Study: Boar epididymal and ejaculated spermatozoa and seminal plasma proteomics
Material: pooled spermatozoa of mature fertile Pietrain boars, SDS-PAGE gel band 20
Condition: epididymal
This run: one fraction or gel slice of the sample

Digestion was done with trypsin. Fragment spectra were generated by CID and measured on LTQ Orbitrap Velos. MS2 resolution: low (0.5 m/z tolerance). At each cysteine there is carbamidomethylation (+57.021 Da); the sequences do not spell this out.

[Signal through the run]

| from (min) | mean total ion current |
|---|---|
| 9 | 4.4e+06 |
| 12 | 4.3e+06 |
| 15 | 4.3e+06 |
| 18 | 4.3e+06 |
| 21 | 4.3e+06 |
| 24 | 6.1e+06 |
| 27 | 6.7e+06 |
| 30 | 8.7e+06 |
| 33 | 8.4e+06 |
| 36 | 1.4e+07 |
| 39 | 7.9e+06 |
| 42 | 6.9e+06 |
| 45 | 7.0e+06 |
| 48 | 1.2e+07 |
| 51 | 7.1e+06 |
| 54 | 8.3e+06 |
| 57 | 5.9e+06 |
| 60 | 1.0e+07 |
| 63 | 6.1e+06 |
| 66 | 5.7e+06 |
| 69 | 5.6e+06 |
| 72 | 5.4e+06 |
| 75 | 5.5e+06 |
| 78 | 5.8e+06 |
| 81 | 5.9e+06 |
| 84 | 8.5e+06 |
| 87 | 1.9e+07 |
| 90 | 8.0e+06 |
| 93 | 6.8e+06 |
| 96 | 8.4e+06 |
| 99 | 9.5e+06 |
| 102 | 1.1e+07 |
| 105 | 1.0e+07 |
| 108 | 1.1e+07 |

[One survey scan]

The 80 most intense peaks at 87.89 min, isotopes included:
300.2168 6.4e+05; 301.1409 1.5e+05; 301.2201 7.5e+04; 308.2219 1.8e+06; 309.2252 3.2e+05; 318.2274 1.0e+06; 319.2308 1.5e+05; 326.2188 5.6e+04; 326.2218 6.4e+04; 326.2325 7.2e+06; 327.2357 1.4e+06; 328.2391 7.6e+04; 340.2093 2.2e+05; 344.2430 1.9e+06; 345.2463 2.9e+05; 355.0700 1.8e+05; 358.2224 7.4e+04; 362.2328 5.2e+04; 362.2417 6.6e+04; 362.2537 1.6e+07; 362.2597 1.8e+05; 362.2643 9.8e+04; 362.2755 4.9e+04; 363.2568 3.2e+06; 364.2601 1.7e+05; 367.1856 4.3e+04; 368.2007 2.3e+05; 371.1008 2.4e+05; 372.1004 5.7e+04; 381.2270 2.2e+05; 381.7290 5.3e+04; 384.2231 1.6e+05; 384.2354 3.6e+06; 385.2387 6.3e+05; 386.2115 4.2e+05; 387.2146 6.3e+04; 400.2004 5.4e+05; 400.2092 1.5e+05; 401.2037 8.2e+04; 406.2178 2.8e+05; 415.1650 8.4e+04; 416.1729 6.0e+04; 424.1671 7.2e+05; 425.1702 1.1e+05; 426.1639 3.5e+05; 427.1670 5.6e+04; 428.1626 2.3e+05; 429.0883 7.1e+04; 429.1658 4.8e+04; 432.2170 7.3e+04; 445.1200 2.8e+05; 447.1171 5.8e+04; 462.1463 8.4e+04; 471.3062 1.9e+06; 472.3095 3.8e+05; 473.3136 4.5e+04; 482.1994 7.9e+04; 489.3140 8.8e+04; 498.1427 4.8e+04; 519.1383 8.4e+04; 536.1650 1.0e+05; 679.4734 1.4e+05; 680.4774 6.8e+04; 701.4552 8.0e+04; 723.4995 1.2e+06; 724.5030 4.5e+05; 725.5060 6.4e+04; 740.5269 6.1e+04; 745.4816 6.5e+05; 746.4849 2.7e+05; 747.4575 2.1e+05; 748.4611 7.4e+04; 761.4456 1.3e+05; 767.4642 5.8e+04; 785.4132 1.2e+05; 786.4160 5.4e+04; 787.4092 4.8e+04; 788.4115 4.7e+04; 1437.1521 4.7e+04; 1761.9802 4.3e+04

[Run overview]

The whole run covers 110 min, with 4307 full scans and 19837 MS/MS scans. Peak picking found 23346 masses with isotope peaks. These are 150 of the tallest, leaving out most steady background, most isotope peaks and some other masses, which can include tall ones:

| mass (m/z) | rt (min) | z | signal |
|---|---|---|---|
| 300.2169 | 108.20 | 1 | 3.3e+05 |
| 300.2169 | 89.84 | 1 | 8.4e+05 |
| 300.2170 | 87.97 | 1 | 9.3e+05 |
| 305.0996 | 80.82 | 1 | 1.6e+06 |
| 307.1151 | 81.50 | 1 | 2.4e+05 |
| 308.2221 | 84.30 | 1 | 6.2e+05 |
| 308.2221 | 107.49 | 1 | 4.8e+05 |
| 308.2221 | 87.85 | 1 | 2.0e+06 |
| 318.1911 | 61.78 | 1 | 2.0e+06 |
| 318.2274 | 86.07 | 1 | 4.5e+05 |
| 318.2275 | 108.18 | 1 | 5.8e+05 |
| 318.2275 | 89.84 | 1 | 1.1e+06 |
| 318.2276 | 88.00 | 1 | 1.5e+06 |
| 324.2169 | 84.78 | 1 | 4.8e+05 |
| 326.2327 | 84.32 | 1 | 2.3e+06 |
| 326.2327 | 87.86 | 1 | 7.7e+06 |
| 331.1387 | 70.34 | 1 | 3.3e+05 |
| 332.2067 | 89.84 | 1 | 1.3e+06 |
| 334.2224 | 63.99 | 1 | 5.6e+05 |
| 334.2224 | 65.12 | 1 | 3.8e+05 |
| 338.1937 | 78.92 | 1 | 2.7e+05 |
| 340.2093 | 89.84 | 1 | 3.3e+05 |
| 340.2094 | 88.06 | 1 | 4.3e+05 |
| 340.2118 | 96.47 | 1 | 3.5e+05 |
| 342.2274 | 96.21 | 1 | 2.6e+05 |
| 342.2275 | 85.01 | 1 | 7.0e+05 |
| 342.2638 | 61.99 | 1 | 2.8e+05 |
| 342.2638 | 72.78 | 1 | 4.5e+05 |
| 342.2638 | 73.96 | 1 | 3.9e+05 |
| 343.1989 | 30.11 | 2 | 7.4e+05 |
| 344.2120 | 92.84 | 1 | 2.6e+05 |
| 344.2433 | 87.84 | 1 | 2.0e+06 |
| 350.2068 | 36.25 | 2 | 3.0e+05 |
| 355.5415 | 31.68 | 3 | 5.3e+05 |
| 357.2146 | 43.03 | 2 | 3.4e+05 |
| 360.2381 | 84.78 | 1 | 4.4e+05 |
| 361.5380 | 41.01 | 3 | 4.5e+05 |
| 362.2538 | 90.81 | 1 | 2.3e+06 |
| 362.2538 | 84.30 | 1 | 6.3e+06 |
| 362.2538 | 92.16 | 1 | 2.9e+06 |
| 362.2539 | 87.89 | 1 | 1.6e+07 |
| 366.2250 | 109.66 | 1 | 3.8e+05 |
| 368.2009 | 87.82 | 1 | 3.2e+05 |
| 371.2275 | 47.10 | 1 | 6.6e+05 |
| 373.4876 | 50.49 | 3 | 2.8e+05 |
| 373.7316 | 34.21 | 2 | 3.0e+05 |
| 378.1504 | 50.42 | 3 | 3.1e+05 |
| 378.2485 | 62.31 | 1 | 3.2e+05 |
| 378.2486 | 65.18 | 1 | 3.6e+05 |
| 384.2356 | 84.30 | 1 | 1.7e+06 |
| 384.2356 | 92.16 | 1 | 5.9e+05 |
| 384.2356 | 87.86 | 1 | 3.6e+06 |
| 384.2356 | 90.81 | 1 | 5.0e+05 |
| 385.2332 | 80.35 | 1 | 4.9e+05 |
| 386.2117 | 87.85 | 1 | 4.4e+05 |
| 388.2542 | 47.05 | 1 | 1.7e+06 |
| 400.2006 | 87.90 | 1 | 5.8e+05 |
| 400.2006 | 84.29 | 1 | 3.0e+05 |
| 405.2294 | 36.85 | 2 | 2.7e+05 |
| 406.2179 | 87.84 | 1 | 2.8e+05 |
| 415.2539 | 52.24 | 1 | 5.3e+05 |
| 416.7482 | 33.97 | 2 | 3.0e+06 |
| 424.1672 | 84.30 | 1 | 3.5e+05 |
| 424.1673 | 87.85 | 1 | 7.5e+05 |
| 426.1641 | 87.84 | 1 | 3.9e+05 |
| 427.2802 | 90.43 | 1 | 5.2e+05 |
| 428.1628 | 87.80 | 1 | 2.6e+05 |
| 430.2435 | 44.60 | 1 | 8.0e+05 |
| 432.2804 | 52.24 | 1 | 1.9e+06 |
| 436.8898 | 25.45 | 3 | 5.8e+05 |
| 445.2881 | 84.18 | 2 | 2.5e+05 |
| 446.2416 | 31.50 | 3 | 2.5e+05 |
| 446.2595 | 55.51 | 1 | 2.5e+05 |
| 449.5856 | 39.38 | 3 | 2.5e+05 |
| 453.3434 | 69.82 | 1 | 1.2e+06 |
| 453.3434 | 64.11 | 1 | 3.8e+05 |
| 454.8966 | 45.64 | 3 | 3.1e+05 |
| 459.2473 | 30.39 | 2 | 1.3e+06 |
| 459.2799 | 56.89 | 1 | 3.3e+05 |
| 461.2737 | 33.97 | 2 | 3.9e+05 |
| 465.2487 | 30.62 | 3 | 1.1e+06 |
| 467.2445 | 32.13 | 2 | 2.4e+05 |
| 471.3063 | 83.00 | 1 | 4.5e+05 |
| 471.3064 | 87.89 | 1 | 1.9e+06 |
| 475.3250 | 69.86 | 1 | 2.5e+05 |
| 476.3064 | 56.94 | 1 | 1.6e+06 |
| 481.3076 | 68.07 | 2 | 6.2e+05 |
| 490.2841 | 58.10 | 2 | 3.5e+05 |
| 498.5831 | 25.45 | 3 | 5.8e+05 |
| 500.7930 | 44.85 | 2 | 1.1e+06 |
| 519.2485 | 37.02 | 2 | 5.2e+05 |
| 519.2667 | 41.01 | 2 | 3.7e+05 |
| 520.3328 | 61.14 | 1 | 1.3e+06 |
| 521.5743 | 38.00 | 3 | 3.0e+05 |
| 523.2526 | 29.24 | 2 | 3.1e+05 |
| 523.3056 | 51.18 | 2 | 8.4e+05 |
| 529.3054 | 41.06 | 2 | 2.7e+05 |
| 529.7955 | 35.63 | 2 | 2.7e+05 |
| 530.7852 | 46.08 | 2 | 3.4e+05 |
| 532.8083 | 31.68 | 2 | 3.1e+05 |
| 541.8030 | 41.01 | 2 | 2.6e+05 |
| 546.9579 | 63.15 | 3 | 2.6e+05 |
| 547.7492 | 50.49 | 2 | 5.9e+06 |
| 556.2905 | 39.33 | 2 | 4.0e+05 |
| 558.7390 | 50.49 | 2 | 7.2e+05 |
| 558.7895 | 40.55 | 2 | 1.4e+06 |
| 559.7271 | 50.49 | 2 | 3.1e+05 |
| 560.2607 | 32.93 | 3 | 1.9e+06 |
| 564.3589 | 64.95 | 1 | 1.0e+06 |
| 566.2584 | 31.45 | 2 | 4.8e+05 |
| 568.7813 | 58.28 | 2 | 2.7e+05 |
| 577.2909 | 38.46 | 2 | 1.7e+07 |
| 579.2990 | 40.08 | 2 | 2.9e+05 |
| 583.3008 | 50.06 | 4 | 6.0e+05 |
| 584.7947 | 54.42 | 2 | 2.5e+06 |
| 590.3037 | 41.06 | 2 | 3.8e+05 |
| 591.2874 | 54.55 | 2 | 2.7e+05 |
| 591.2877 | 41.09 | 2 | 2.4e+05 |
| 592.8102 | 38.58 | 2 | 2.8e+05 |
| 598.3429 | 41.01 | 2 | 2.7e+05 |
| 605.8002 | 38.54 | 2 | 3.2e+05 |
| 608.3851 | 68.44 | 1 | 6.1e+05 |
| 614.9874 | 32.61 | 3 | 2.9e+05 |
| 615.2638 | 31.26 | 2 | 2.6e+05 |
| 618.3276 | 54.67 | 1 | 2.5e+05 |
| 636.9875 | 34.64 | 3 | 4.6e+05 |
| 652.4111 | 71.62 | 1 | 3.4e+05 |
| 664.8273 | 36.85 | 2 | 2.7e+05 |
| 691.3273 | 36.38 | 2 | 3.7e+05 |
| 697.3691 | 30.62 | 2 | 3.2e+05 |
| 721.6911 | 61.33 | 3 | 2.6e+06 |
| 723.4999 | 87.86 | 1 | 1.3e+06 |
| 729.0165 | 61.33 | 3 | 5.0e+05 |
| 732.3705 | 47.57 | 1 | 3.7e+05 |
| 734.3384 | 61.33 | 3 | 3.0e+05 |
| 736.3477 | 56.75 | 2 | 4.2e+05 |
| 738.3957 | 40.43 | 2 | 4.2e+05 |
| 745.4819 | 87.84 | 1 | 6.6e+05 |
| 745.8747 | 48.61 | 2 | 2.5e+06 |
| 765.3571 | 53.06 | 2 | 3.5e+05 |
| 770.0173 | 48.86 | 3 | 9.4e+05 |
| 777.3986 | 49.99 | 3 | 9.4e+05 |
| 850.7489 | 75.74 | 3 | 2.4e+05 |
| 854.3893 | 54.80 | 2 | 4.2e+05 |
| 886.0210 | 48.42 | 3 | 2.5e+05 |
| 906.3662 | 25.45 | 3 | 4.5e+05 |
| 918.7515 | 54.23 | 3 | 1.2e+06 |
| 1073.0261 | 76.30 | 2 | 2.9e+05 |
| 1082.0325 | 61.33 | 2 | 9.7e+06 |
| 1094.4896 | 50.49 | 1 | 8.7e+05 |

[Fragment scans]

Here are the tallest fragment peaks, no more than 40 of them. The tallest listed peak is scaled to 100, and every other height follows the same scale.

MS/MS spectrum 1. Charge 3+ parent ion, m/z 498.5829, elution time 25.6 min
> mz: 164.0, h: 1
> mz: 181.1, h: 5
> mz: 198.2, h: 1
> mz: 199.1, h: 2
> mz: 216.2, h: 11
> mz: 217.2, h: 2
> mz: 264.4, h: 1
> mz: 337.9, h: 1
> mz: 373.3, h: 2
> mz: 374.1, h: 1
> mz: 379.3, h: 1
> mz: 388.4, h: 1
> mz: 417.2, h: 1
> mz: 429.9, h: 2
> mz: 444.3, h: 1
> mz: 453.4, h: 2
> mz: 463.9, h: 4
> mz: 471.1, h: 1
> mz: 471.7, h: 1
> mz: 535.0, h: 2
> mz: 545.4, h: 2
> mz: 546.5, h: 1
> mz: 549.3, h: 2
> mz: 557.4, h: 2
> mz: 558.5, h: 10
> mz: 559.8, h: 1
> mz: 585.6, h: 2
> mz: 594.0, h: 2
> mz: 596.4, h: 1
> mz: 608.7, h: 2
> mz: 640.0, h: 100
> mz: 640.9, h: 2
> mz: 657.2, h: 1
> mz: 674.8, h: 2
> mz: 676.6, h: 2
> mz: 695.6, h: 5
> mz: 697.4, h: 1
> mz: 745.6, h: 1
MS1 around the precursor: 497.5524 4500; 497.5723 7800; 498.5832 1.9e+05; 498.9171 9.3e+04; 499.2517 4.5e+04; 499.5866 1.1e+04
Call: SQYEQLAEQNRK
Certainty: near certain, 99%
From: Keratin, type I cytoskeletal 10 (KRT10, P13645, Homo sapiens) (or a close relative), a common contaminant
Annotated peaks: 216.2 -> b2; 373.3 -> y6++; 429.9 -> y7++; 545.4 -> y4; 546.5 -> y4 M+1; 558.5 -> y9++; 640.0 -> y10++

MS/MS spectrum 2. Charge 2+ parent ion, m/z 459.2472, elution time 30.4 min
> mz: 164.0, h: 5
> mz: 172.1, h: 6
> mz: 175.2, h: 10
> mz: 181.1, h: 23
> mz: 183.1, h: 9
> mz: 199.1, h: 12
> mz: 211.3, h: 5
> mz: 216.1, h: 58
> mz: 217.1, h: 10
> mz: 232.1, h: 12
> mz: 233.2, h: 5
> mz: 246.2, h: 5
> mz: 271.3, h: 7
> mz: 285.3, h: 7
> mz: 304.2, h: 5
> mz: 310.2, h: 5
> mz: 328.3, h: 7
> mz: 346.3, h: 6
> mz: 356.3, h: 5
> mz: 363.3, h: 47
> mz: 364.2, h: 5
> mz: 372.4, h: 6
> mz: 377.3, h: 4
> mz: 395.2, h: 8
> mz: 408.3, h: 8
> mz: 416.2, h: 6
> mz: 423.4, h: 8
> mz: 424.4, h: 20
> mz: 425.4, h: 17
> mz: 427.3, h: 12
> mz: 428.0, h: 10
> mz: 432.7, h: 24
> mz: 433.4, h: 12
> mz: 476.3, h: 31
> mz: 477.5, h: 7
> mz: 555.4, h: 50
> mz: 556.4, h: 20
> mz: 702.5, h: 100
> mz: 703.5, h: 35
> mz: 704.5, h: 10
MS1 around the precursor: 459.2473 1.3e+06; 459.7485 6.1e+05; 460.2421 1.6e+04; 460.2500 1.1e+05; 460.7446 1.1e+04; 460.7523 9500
Call: SQM(ox)LPLGR
Certainty: near certain, 99%
From: Sperm equatorial segment protein 1 (SPESP1, A0A8D1HK53)
Annotated peaks: 175.2 -> y1; 199.1 -> b2-NH3; 216.1 -> b2; 232.1 -> y2; 328.3 -> y3-NH3; 346.3 -> b3-NH3; 363.3 -> b3; 364.2 -> b3 M+1; 476.3 -> b4; 477.5 -> b4 M+1; 555.4 -> y5; 556.4 -> y5 M+1; 702.5 -> y6; 703.5 -> y6 M+1

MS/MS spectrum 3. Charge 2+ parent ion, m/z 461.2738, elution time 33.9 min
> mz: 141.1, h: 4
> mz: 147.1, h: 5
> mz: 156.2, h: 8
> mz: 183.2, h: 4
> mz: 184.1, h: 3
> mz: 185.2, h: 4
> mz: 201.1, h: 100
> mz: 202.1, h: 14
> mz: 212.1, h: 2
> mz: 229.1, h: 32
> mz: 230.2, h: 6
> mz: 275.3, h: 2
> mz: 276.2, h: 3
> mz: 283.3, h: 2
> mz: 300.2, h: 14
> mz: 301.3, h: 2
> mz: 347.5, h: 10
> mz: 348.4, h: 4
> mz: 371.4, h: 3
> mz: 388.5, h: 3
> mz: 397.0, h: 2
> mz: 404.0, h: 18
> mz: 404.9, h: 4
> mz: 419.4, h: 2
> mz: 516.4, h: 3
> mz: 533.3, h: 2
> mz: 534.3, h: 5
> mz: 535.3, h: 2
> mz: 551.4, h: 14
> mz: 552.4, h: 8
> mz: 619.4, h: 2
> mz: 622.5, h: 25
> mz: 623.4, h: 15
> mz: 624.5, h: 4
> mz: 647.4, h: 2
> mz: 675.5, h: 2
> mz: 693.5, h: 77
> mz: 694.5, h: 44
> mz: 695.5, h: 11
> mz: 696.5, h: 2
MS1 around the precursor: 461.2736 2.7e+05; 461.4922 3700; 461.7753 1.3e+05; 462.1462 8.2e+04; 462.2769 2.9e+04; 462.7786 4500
Call: DIAAYIKK
Certainty: near certain, 99%
From: a variant or close relative of Dynein light chain (DYNLL1, A0A8D0VWG4)
Annotated peaks: 147.1 -> y1; 201.1 -> a2; 229.1 -> b2; 275.3 -> y2; 276.2 -> y4++; 300.2 -> b3; 347.5 -> y6++; 404.0 -> y7++; 516.4 -> b5-H2O; 534.3 -> b5; 535.3 -> b5 M+1; 551.4 -> y4; 622.5 -> y5; 647.4 -> b6; 693.5 -> y6; 694.5 -> y6 M+1

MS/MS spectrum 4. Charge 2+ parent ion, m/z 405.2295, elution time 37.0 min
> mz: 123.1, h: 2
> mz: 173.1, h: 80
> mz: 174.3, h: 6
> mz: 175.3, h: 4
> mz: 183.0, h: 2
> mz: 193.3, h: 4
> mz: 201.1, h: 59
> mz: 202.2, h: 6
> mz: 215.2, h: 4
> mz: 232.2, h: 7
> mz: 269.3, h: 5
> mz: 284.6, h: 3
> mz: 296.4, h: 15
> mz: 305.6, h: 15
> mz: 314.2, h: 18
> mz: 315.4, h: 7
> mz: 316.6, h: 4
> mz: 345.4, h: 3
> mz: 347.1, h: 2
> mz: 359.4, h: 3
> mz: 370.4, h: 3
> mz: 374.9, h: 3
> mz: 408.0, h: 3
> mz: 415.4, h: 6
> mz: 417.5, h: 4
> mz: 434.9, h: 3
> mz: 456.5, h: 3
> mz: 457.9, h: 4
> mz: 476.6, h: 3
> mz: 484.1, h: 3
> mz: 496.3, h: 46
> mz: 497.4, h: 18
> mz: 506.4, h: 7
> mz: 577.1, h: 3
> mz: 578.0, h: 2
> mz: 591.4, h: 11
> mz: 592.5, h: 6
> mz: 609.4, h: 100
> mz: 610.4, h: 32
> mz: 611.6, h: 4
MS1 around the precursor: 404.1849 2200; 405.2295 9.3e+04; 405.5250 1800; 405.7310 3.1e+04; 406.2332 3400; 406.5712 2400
Call: SLLTYGR
Certainty: near certain, 98%
From: Cytochrome b-c1 complex subunit 1, mitochondrial (UQCRC1, A0A4X1T0P2)
Annotated peaks: 173.1 -> a2; 201.1 -> b2; 215.2 -> y2-NH3; 232.2 -> y2; 296.4 -> b3-H2O; 305.6 -> y5++; 314.2 -> b3; 415.4 -> b4; 496.3 -> y4; 497.4 -> y4 M+1; 591.4 -> y5-H2O; 609.4 -> y5; 610.4 -> y5 M+1

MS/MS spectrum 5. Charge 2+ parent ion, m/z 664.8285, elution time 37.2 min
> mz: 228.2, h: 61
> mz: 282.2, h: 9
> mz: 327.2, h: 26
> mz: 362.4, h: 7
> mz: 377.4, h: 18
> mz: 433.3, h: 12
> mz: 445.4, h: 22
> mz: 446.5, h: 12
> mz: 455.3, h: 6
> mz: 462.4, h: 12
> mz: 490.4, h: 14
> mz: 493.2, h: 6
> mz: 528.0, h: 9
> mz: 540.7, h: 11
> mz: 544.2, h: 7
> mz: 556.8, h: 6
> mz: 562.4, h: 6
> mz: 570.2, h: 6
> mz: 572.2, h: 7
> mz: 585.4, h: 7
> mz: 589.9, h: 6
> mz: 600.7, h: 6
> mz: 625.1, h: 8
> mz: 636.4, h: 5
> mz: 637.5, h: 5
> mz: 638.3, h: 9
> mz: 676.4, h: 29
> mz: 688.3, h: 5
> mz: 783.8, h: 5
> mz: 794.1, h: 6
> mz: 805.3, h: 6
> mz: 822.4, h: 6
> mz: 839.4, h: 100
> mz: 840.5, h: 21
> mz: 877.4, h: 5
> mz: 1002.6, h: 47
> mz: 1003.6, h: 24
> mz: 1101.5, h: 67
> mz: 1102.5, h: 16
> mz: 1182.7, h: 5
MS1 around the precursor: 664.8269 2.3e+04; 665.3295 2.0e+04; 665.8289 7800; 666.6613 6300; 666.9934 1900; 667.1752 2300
Call: INVYYNEATGGK
Certainty: near certain, 99%
From: Tubulin beta 4B class IVb (TUBB4B, A0A287A217)
Annotated peaks: 228.2 -> b2; 327.2 -> b3; 362.4 -> y4; 433.3 -> y5; 462.4 -> a4; 490.4 -> b4; 544.2 -> y6-H2O; 562.4 -> y6; 636.4 -> b5-NH3; 676.4 -> y7; 822.4 -> y8-NH3; 839.4 -> y8; 840.5 -> y8 M+1; 1002.6 -> y9; 1003.6 -> y9 M+1; 1101.5 -> y10; 1102.5 -> y10 M+1; 1182.7 -> b11

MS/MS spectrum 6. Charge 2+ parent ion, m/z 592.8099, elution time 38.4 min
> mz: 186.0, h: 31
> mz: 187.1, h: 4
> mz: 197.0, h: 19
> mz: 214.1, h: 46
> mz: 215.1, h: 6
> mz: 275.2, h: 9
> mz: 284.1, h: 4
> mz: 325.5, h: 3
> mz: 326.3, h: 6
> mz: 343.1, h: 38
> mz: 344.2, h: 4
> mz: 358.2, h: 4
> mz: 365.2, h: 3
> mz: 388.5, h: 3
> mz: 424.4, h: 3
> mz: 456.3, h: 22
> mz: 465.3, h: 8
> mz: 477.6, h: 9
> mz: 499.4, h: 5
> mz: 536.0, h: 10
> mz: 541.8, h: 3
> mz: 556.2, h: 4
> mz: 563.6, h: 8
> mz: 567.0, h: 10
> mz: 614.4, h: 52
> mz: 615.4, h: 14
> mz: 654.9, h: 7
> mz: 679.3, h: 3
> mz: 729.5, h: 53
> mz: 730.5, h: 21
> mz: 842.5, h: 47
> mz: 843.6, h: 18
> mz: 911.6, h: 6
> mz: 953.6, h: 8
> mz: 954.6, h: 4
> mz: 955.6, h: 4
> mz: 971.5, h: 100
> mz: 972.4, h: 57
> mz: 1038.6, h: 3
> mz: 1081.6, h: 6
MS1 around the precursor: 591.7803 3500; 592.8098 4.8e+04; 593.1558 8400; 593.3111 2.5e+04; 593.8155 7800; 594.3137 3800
Call: RGEREPGQQK
Certainty: very likely, 85%
Other candidates: other (long shot, 15%)
From: Reverse transcriptase/retrotransposon-derived protein RNase H-like domain-containing protein (A0A8W4F9I5)
Annotated peaks: 186.0 -> a2; 197.0 -> b2-NH3; 214.1 -> b2; 275.2 -> y2; 326.3 -> b3-NH3; 343.1 -> b3; 477.6 -> y8-H2O++; 499.4 -> b4; 842.5 -> y7; 843.6 -> y7 M+1; 953.6 -> y8-H2O; 954.6 -> y8-H2O M+1; 971.5 -> y8; 972.4 -> y8 M+1; 1038.6 -> b9

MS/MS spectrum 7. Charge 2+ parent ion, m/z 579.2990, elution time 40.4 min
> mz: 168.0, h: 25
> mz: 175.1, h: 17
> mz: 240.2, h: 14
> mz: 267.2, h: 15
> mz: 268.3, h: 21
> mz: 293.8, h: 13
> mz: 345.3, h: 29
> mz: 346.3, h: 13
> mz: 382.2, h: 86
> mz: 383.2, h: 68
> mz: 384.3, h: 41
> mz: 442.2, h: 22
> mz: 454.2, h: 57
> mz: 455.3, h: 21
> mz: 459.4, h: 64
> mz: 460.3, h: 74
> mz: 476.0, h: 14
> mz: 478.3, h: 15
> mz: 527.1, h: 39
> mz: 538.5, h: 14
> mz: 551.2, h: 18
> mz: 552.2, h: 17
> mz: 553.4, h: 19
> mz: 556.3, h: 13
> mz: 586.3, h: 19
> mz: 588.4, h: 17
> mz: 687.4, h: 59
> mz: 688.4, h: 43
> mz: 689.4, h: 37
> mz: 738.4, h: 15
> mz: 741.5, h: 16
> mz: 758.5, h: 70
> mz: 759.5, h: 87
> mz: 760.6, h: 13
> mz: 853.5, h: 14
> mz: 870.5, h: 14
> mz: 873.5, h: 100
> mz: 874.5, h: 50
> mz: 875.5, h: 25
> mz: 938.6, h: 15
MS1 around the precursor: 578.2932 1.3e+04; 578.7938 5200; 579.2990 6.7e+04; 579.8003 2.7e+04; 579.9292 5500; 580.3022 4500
Call: QGVDADINGLR
Certainty: near certain, 99%
From: Keratin, type I cytoskeletal 9 (KRT9, P35527, Homo sapiens) (or a close relative), a common contaminant
Annotated peaks: 168.0 -> b2-H2O; 175.1 -> y1; 267.2 -> b3-H2O; 268.3 -> b3-NH3; 345.3 -> y3; 382.2 -> b4-H2O; 442.2 -> y4-NH3; 454.2 -> b5-NH3; 455.3 -> b5-NH3 M+1; 459.4 -> y4; 586.3 -> b6; 687.4 -> y6; 741.5 -> y7-NH3; 758.5 -> y7; 853.5 -> b9-NH3; 870.5 -> b9; 873.5 -> y8; 874.5 -> y8 M+1

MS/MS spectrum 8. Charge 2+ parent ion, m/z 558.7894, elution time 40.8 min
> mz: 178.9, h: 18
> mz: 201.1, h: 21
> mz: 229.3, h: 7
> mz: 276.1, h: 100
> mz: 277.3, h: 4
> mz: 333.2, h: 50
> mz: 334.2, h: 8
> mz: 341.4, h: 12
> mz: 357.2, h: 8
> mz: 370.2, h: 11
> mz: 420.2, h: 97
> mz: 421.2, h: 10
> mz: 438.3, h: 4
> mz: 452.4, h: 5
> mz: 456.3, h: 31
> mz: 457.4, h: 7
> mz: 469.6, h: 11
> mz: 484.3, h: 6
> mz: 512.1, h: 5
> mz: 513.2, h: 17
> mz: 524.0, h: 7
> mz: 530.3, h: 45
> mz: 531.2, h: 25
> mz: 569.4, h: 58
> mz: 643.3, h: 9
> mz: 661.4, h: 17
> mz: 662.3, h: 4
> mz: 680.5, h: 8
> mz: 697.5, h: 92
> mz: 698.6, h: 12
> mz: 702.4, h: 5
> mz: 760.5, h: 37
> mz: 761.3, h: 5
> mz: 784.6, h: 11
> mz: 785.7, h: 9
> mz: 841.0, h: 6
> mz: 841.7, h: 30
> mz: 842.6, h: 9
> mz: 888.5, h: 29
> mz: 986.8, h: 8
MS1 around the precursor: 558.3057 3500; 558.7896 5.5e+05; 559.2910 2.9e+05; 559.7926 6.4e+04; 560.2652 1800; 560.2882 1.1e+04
Call: DIKVIQSGPC
Certainty: near certain, 99%
From: Serine protease inhibitor Kazal-type 1 (SPINK2, A0A4X1TSF7)
Annotated peaks: 201.1 -> a2; 229.3 -> b2; 276.1 -> y2; 333.2 -> y3; 357.2 -> b3; 420.2 -> y4; 421.2 -> y4 M+1; 438.3 -> b4-H2O; 456.3 -> b4; 457.4 -> b4 M+1; 569.4 -> b5; 643.3 -> y6-H2O; 661.4 -> y6; 662.3 -> y6 M+1; 680.5 -> b6-NH3; 697.5 -> b6; 698.6 -> b6 M+1; 760.5 -> y7; 784.6 -> b7; 841.7 -> b8; 842.6 -> b8 M+1; 888.5 -> y8

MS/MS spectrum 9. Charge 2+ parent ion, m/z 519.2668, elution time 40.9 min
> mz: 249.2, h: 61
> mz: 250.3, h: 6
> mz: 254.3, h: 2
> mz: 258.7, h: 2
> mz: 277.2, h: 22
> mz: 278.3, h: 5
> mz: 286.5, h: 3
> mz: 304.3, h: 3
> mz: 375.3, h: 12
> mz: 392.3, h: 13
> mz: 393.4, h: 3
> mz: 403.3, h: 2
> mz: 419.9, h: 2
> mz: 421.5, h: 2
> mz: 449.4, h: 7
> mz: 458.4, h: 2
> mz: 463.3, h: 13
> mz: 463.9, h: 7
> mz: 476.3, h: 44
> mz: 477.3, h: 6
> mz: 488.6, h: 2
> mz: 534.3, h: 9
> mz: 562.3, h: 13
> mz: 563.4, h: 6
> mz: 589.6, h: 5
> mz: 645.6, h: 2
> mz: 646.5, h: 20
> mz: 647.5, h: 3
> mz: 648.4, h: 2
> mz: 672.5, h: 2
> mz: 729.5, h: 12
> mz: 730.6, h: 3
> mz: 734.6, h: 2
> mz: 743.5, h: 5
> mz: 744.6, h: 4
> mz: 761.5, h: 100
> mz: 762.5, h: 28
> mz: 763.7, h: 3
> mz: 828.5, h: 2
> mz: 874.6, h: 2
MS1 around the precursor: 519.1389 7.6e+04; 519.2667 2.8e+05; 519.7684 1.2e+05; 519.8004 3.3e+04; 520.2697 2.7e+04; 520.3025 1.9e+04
Call: YLDGLTAER
Certainty: near certain, 99%
From: Keratin, type II cytoskeletal 2 epidermal (KRT2, P35908, Homo sapiens) (or a close relative), a common contaminant
Annotated peaks: 249.2 -> a2; 277.2 -> b2; 304.3 -> y2; 375.3 -> y3; 392.3 -> b3; 393.4 -> b3 M+1; 449.4 -> b4; 458.4 -> y4-H2O; 476.3 -> y4; 477.3 -> y4 M+1; 534.3 -> a5; 562.3 -> b5; 563.4 -> b5 M+1; 589.6 -> y5; 646.5 -> y6; 647.5 -> y6 M+1; 743.5 -> y7-H2O; 761.5 -> y7; 762.5 -> y7 M+1; 874.6 -> y8

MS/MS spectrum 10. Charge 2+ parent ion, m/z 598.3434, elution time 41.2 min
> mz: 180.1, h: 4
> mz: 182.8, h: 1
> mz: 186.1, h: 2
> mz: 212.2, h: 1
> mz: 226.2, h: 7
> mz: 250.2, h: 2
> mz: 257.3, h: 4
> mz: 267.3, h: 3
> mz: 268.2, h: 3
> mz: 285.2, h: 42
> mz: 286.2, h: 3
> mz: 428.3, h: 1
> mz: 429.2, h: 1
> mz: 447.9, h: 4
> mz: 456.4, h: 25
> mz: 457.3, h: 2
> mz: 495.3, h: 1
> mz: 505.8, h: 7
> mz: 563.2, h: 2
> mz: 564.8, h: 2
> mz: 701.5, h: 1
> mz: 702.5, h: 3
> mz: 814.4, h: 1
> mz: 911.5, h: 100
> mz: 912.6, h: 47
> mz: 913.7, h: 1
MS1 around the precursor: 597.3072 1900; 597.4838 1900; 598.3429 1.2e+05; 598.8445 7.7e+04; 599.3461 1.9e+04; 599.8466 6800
Call: NAVPITPTLNR
Certainty: very likely, 90%
From: Alpha-S2-casein (CSN1S2, P02663, Bos taurus), a common contaminant
Annotated peaks: 186.1 -> b2; 257.3 -> a3; 267.3 -> b3-H2O; 285.2 -> b3; 456.4 -> y8++; 495.3 -> b5; 505.8 -> y9++; 911.5 -> y8; 912.6 -> y8 M+1

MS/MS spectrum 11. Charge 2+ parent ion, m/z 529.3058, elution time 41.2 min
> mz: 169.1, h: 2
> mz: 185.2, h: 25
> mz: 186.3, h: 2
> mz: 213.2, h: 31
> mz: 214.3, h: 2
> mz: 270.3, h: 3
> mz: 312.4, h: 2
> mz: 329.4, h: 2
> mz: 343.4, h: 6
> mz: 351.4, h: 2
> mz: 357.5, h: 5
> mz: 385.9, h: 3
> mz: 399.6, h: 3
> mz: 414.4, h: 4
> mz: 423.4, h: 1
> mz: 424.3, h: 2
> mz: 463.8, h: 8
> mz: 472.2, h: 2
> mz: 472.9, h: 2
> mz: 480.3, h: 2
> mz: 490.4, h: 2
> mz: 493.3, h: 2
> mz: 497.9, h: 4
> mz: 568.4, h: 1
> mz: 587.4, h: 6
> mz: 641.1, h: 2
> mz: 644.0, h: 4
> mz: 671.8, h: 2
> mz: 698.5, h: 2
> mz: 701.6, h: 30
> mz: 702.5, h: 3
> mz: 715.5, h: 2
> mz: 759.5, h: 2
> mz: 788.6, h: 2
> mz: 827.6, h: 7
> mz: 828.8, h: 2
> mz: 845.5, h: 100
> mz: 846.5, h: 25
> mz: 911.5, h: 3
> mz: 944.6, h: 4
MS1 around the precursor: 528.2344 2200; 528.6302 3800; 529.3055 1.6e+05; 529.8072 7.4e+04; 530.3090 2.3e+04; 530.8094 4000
Call: IVGSPNFPVK
Certainty: near certain, 99%
From: Zona pellucida-binding protein 1 (ZPBP, Q29108)
Annotated peaks: 185.2 -> a2; 213.2 -> b2; 270.3 -> b3; 329.4 -> a4; 343.4 -> y3; 357.5 -> b4; 385.9 -> y7-H2O++; 414.4 -> y8-H2O++; 463.8 -> y9-H2O++; 490.4 -> y4; 568.4 -> b6; 587.4 -> y5-NH3; 698.5 -> b7-NH3; 701.6 -> y6; 702.5 -> y6 M+1; 715.5 -> b7; 827.6 -> y8-H2O; 828.8 -> y8-H2O M+1; 845.5 -> y8; 846.5 -> y8 M+1; 911.5 -> b9; 944.6 -> y9

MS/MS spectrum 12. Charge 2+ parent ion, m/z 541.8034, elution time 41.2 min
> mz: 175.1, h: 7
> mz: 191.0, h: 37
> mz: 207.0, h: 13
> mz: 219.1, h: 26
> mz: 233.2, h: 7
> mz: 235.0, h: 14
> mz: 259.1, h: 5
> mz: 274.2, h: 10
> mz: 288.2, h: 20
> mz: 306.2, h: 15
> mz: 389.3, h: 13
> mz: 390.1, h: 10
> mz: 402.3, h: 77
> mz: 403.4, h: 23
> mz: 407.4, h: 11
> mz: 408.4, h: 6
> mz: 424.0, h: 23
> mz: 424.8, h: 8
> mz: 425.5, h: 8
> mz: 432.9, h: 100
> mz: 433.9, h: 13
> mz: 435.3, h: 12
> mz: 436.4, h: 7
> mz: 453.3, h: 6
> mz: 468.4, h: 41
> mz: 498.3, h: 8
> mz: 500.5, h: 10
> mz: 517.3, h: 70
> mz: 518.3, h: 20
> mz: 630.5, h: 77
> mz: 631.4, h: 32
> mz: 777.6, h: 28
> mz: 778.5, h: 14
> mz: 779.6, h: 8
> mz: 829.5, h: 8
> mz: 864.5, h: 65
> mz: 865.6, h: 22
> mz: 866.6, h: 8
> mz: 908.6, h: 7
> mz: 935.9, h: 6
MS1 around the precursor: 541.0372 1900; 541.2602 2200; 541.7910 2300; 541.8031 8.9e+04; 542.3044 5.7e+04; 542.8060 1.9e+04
Call: FASFIDKVR
Certainty: near certain, 99%
From: Keratin, type II cytoskeletal 1 (KRT1, P04264, Homo sapiens) (or a close relative), a common contaminant
Annotated peaks: 175.1 -> y1; 191.0 -> a2; 219.1 -> b2; 259.1 -> y4++; 274.2 -> y2; 288.2 -> b3-H2O; 306.2 -> b3; 389.3 -> y6++; 402.3 -> y3; 403.4 -> y3 M+1; 424.0 -> y7-H2O++; 432.9 -> y7++; 435.3 -> b4-H2O; 453.3 -> b4; 468.4 -> y8++; 517.3 -> y4; 518.3 -> y4 M+1; 630.5 -> y5; 631.4 -> y5 M+1; 777.6 -> y6; 778.5 -> y6 M+1; 864.5 -> y7; 865.6 -> y7 M+1; 908.6 -> b8

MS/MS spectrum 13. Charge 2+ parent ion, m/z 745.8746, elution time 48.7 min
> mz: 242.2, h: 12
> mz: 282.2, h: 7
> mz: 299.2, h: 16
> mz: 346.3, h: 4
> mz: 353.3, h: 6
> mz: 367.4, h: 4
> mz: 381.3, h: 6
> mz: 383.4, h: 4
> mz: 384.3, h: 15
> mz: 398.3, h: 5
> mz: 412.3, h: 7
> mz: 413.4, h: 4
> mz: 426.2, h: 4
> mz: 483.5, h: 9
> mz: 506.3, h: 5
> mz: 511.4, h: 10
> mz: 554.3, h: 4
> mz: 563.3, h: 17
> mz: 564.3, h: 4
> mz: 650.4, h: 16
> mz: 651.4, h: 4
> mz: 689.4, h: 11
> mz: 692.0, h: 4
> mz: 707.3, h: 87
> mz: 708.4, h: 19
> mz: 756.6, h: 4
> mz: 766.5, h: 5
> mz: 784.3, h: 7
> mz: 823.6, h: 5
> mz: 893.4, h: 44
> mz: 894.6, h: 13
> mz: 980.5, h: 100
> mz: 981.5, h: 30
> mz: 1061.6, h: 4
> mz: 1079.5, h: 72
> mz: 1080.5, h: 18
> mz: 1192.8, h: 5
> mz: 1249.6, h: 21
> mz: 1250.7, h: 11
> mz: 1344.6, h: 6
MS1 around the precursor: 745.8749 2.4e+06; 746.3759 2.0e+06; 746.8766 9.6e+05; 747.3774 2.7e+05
Call: LQGIVSWGSGCAQK
Certainty: near certain, 99%
From: Serine protease 1 (PRSS1, P00760, Bos taurus), a common contaminant
Annotated peaks: 242.2 -> b2; 282.2 -> b3-NH3; 299.2 -> b3; 346.3 -> y3; 384.3 -> a4; 412.3 -> b4; 483.5 -> a5; 506.3 -> y4; 511.4 -> b5; 563.3 -> y5; 564.3 -> y5 M+1; 650.4 -> y6; 651.4 -> y6 M+1; 689.4 -> y13++ or y7-H2O; 707.3 -> y7; 708.4 -> y7 M+1; 766.5 -> b7-H2O; 823.6 -> b8-H2O; 893.4 -> y8; 894.6 -> y8 M+1; 980.5 -> y9; 981.5 -> y9 M+1; 1061.6 -> y10-H2O; 1079.5 -> y10; 1080.5 -> y10 M+1; 1249.6 -> y12; 1250.7 -> y12 M+1; 1344.6 -> b13

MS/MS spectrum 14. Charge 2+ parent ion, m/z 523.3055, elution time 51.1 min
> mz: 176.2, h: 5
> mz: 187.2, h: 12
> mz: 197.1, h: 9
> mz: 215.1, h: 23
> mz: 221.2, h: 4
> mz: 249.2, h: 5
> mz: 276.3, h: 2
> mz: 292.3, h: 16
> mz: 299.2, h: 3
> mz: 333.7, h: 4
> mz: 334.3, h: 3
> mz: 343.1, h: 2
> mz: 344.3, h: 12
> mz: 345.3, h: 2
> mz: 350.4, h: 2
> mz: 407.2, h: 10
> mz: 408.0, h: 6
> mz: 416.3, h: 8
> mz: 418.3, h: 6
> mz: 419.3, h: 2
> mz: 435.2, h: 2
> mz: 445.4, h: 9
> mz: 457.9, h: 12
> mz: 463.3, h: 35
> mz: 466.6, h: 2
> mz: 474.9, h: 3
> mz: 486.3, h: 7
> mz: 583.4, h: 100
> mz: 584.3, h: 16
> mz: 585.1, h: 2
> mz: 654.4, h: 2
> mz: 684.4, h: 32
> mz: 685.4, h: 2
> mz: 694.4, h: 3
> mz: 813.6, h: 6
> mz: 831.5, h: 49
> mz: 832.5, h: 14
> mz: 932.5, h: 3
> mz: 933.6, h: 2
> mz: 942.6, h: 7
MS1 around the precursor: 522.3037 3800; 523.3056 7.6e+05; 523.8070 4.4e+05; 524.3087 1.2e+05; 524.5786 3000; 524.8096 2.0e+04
Call: ITFTPPLTR
Certainty: near certain, 99%
From: Amine oxidase (IL4I1, A0A8D0TQD1)
Annotated peaks: 187.2 -> a2; 197.1 -> b2-H2O; 215.1 -> b2; 276.3 -> y2; 292.3 -> y5++; 334.3 -> a3; 344.3 -> b3-H2O; 407.2 -> y7-H2O++; 416.3 -> y7++; 435.2 -> a4; 445.4 -> b4-H2O; 457.9 -> y8-H2O++; 463.3 -> b4; 486.3 -> y4; 583.4 -> y5; 584.3 -> y5 M+1; 684.4 -> y6; 685.4 -> y6 M+1; 813.6 -> y7-H2O; 831.5 -> y7; 832.5 -> y7 M+1; 932.5 -> y8; 933.6 -> y8 M+1

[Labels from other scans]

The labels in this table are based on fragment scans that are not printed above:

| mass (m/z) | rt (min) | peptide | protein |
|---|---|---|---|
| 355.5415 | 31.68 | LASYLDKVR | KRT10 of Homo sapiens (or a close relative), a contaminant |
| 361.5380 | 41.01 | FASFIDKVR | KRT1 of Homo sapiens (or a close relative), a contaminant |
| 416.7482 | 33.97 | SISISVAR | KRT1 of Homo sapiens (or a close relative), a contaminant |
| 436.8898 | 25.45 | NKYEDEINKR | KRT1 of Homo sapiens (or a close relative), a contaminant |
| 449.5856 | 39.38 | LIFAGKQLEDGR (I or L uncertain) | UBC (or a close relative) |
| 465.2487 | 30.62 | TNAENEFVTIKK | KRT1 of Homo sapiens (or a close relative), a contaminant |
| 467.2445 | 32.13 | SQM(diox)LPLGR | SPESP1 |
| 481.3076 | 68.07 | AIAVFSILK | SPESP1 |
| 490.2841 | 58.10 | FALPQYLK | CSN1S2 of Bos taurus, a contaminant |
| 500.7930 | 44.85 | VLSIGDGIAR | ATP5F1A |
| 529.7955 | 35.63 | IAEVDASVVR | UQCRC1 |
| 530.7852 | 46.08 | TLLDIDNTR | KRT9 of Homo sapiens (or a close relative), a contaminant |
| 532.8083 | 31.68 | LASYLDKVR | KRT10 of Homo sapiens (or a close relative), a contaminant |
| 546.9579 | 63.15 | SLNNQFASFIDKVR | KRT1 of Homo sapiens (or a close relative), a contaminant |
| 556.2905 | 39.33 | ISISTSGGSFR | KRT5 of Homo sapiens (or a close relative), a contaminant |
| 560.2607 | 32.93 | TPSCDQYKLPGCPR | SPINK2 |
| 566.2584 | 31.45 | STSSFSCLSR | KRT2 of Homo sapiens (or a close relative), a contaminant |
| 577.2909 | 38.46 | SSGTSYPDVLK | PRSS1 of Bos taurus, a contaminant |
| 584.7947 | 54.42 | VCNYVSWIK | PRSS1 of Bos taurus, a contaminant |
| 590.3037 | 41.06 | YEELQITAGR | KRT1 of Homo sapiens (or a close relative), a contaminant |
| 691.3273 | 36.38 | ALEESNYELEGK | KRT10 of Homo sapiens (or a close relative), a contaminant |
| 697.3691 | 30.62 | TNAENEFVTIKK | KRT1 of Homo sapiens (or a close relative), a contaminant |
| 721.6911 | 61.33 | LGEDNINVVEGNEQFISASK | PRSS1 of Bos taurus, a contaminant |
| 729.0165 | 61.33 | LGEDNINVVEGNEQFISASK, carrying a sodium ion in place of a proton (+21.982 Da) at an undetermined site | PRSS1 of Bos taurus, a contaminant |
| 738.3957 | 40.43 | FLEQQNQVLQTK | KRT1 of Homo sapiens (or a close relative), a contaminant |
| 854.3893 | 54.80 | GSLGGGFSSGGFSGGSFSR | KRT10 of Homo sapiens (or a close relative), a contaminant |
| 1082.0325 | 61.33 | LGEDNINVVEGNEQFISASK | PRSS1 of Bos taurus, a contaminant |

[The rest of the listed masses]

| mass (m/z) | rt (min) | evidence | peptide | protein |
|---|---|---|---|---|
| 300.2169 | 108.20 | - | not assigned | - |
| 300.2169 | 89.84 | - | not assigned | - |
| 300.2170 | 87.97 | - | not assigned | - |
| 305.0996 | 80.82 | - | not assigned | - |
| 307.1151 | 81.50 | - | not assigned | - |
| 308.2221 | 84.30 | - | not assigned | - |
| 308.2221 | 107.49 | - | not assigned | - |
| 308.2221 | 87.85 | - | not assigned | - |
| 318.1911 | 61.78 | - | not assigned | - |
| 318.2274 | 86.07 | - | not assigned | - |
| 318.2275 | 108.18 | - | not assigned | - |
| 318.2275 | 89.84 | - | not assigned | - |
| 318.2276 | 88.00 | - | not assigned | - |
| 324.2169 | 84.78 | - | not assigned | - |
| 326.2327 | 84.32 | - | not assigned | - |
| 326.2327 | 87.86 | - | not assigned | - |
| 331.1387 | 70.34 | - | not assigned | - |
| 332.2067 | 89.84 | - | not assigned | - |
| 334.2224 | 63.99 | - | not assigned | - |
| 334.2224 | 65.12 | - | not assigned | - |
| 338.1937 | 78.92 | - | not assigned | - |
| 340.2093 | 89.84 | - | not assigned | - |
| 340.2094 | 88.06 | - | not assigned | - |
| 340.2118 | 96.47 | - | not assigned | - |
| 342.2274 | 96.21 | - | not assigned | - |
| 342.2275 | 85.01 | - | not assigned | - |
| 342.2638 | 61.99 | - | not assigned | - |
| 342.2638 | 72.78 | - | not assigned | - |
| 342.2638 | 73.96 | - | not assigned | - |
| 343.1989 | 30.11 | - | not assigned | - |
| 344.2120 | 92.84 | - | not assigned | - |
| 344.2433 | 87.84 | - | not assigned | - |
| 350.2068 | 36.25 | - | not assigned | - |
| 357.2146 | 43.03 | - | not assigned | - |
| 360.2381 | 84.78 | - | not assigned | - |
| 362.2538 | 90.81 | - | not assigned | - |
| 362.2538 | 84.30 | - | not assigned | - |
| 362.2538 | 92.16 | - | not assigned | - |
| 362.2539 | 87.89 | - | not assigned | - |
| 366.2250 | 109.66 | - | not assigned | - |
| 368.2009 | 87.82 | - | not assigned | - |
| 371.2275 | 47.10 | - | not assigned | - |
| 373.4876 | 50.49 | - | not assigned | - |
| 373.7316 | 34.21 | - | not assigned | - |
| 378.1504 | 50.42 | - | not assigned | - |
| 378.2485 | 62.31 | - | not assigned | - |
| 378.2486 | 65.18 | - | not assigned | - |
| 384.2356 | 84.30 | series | likely an ethoxylated polymer, in a series 44.026 Da apart in neutral mass | - |
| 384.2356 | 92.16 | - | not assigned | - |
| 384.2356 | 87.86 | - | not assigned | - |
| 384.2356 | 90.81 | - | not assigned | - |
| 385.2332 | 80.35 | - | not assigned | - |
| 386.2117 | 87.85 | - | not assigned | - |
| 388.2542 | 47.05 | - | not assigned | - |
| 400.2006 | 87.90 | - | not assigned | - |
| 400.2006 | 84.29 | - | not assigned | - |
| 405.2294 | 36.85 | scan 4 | SLLTYGR | UQCRC1 |
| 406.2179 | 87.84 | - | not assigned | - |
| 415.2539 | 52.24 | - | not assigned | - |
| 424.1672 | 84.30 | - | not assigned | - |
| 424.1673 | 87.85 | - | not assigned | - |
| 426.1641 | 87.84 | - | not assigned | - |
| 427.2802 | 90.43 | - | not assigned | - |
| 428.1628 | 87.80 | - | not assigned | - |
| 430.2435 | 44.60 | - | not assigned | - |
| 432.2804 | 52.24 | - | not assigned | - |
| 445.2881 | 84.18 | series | likely an ethoxylated polymer, in a series 44.026 Da apart in neutral mass | - |
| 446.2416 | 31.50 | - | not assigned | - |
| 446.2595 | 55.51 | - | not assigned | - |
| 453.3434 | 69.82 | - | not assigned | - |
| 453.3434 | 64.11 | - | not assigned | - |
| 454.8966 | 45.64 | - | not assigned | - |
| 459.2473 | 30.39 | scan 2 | SQM(ox)LPLGR | SPESP1 |
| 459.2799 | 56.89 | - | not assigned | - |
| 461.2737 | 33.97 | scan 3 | DIAAYIKK | a variant or close relative of DYNLL1 |
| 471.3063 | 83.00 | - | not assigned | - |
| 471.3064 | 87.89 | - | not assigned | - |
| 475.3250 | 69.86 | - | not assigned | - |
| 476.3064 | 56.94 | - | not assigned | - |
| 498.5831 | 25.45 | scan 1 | SQYEQLAEQNRK | KRT10 of Homo sapiens (or a close relative), a contaminant |
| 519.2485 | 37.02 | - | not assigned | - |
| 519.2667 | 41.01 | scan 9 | YLDGLTAER | KRT2 of Homo sapiens (or a close relative), a contaminant |
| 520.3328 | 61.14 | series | likely an ethoxylated polymer, in a series 44.026 Da apart in neutral mass | - |
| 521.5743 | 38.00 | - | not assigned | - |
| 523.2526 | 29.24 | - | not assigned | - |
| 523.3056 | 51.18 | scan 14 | ITFTPPLTR | IL4I1 |
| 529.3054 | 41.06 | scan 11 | IVGSPNFPVK | ZPBP |
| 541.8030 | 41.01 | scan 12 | FASFIDKVR | KRT1 of Homo sapiens (or a close relative), a contaminant |
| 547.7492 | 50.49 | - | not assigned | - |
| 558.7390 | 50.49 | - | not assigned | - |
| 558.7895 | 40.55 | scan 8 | DIKVIQSGPC | SPINK2 |
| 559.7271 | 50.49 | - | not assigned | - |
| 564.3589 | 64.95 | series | likely an ethoxylated polymer, in a series 44.026 Da apart in neutral mass | - |
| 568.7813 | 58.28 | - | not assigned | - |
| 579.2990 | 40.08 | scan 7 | QGVDADINGLR | KRT9 of Homo sapiens (or a close relative), a contaminant |
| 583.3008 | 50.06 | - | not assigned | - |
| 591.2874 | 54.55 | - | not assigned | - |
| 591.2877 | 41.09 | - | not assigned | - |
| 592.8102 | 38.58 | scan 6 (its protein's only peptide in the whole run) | RGEREPGQQK | Reverse transcriptase/retrotransposon-derived protein RNase H-like domain-containing protein (A0A8W4F9I5) (rests on one peptide) |
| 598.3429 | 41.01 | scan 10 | NAVPITPTLNR | CSN1S2 of Bos taurus, a contaminant |
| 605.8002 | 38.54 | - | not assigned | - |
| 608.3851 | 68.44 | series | likely an ethoxylated polymer, in a series 44.026 Da apart in neutral mass | - |
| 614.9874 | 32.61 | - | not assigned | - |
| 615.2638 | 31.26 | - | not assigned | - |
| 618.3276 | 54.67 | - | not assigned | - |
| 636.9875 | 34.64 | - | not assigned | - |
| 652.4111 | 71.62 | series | likely an ethoxylated polymer, in a series 44.026 Da apart in neutral mass | - |
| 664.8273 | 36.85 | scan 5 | INVYYNEATGGK | TUBB4B |
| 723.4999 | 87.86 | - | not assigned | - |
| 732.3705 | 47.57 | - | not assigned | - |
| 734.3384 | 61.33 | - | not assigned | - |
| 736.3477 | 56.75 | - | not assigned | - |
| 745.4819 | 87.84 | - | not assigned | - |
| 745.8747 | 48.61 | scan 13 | LQGIVSWGSGCAQK | PRSS1 of Bos taurus, a contaminant |
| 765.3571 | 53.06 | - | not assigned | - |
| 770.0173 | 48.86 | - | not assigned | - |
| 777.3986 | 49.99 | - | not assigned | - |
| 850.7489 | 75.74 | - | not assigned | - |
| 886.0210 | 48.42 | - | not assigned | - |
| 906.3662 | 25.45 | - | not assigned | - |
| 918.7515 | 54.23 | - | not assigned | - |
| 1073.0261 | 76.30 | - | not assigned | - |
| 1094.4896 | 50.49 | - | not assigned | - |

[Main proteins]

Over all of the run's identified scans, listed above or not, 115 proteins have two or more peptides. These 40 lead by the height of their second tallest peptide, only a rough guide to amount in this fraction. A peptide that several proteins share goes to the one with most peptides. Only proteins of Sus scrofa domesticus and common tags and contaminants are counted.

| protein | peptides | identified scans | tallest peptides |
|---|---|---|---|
| Serine protease 1 (PRSS1, P00760, Bos taurus), a common contaminant | 9 | 185 | 1.7e+07 9.7e+06 2.5e+06 |
| Keratin, type II cytoskeletal 1 (KRT1, P04264, Homo sapiens), a common contaminant | 35 | 216 | 3.0e+06 1.8e+06 1.1e+06 |
| Serine protease inhibitor Kazal-type 1 (SPINK2, A0A4X1TSF7) | 4 | 54 | 1.9e+06 1.4e+06 1.7e+05 |
| Sperm equatorial segment protein 1 (SPESP1, A0A8D1HK53) | 8 | 71 | 1.3e+06 6.2e+05 1.4e+05 |
| Keratin, type I cytoskeletal 10 (KRT10, P13645, Homo sapiens), a common contaminant | 22 | 108 | 5.8e+05 5.3e+05 4.2e+05 |
| Keratin, type II cytoskeletal 2 epidermal (KRT2, P35908, Homo sapiens), a common contaminant | 14 | 73 | 7.1e+05 4.8e+05 3.7e+05 |
| Keratin, type I cytoskeletal 9 (KRT9, P35527, Homo sapiens), a common contaminant | 20 | 94 | 3.4e+05 2.9e+05 2.3e+05 |
| Cytochrome b-c1 complex subunit 1, mitochondrial (UQCRC1, A0A4X1T0P2) | 5 | 19 | 2.7e+05 2.7e+05 9.4e+04 |
| Alpha-S2-casein (CSN1S2, P02663, Bos taurus), a common contaminant | 5 | 15 | 3.5e+05 2.7e+05 1.1e+05 |
| Polyubiquitin-C (UBC, P0CG68) (or a close relative) | 7 | 39 | 4.8e+05 2.5e+05 1.2e+05 |
| F-actin-capping protein subunit alpha (CAPZA3, A0A8D0M9B4) | 3 | 9 | 2.3e+05 2.0e+05 1.4e+04 |
| Zona pellucida-binding protein 1 (ZPBP, Q29108) | 5 | 16 | 2.7e+05 1.7e+05 7.3e+04 |
| Tubulin beta 4B class IVb (TUBB4B, A0A287A217) | 14 | 55 | 2.7e+05 1.6e+05 1.5e+05 |
| Keratin, type II cytoskeletal 6A (KRT6A, P02538, Homo sapiens), a common contaminant | 13 | 63 | 2.8e+05 1.4e+05 1.3e+05 |
| Amine oxidase (IL4I1, A0A8D0TQD1) | 8 | 47 | 8.4e+05 1.4e+05 8.8e+04 |
| Keratin, type I cytoskeletal 14 (KRT14, P02533, Homo sapiens), a common contaminant | 9 | 35 | 1.9e+05 1.1e+05 9.7e+04 |
| Keratin, type II cytoskeletal 5 (KRT5, P13647, Homo sapiens), a common contaminant | 9 | 32 | 4.0e+05 1.1e+05 8.0e+04 |
| Angiotensin-converting enzyme (ACE, F1RRW5) | 8 | 25 | 1.4e+05 1.1e+05 6.5e+04 |
| ATP synthase F(1) complex subunit alpha, mitochondrial (ATP5F1A, P80021) | 7 | 18 | 1.1e+06 1.1e+05 1.2e+04 |
| ATP synthase subunit beta (ATP5F1B, K7GLT8) | 9 | 45 | 2.0e+05 9.3e+04 8.1e+04 |
| ADP/ATP translocase (SLC25A31, F1RRA6) | 8 | 16 | 1.0e+05 9.1e+04 5.9e+04 |
| RAB2A, member RAS oncogene family (RAB2A, A0A0B8RSC2) | 6 | 15 | 1.6e+05 9.0e+04 2.0e+04 |
| Kappa-casein (CSN3, P02668, Bos taurus), a common contaminant | 4 | 7 | 1.9e+05 9.0e+04 2.0e+04 |
| Peroxiredoxin-5 (PRDX5, A0A8D1M4N8) | 12 | 41 | 1.4e+05 8.6e+04 4.3e+04 |
| Lysozyme like 4 (LYZL4, A0A8D1GZ77) | 3 | 11 | 8.5e+04 7.5e+04 9700 |
| Acrosin-binding protein (ACRBP, Q29016) | 6 | 36 | 8.6e+04 7.1e+04 5.7e+04 |
| Cytochrome c oxidase subunit 7A2, mitochondrial (COX7A2, A0A8D0J6Y5) | 2 | 12 | 1.6e+05 6.8e+04 |
| Keratin, type I cytoskeletal 16 (KRT16, P08779, Homo sapiens), a common contaminant | 4 | 12 | 1.9e+05 5.9e+04 1.3e+04 |
| Sepiapterin reductase (SPR, A0A480ZCU6) | 4 | 11 | 8.5e+04 5.9e+04 1.8e+04 |
| Acrosin (ACR, P08001) | 6 | 39 | 1.7e+05 5.5e+04 5.3e+04 |
| T-complex protein 1 subunit eta (A0A480KDY2) | 8 | 17 | 6.6e+04 5.0e+04 4.2e+04 |
| Tubulin polymerization promoting protein family member 2 (TPPP2, A0A8D0QLY7) | 7 | 23 | 2.2e+05 4.9e+04 2.4e+04 |
| Keratin, type II cytoskeletal 6B (KRT6B, P04259, Homo sapiens), a common contaminant | 3 | 10 | 1.6e+05 4.9e+04 4.0e+04 |
| Parkinson disease protein 7 homolog (PARK7, Q0R678) | 3 | 4 | 3.1e+05 4.7e+04 1.0e+04 |
| Cytochrome c (CYCS, P62895) | 3 | 3 | 5.9e+04 4.7e+04 3.1e+04 |
| Tubulin alpha chain (LOC100155138, A0A5G2R278) | 4 | 17 | 2.2e+05 4.6e+04 3.9e+04 |
| Dynein light chain (DYNLL1, A0A8D0VWG4) | 5 | 25 | 3.9e+05 4.4e+04 4.1e+04 |
| Calicin (CCIN, F1ST87) | 7 | 17 | 7.1e+04 4.4e+04 2.9e+04 |
| Beta-lactoglobulin (LGB, P02754, Bos taurus), a common contaminant | 6 | 17 | 4.8e+04 4.4e+04 2.8e+04 |
| Profilin (PFN3, K4IWU4) | 4 | 9 | 1.3e+05 4.4e+04 1.1e+04 |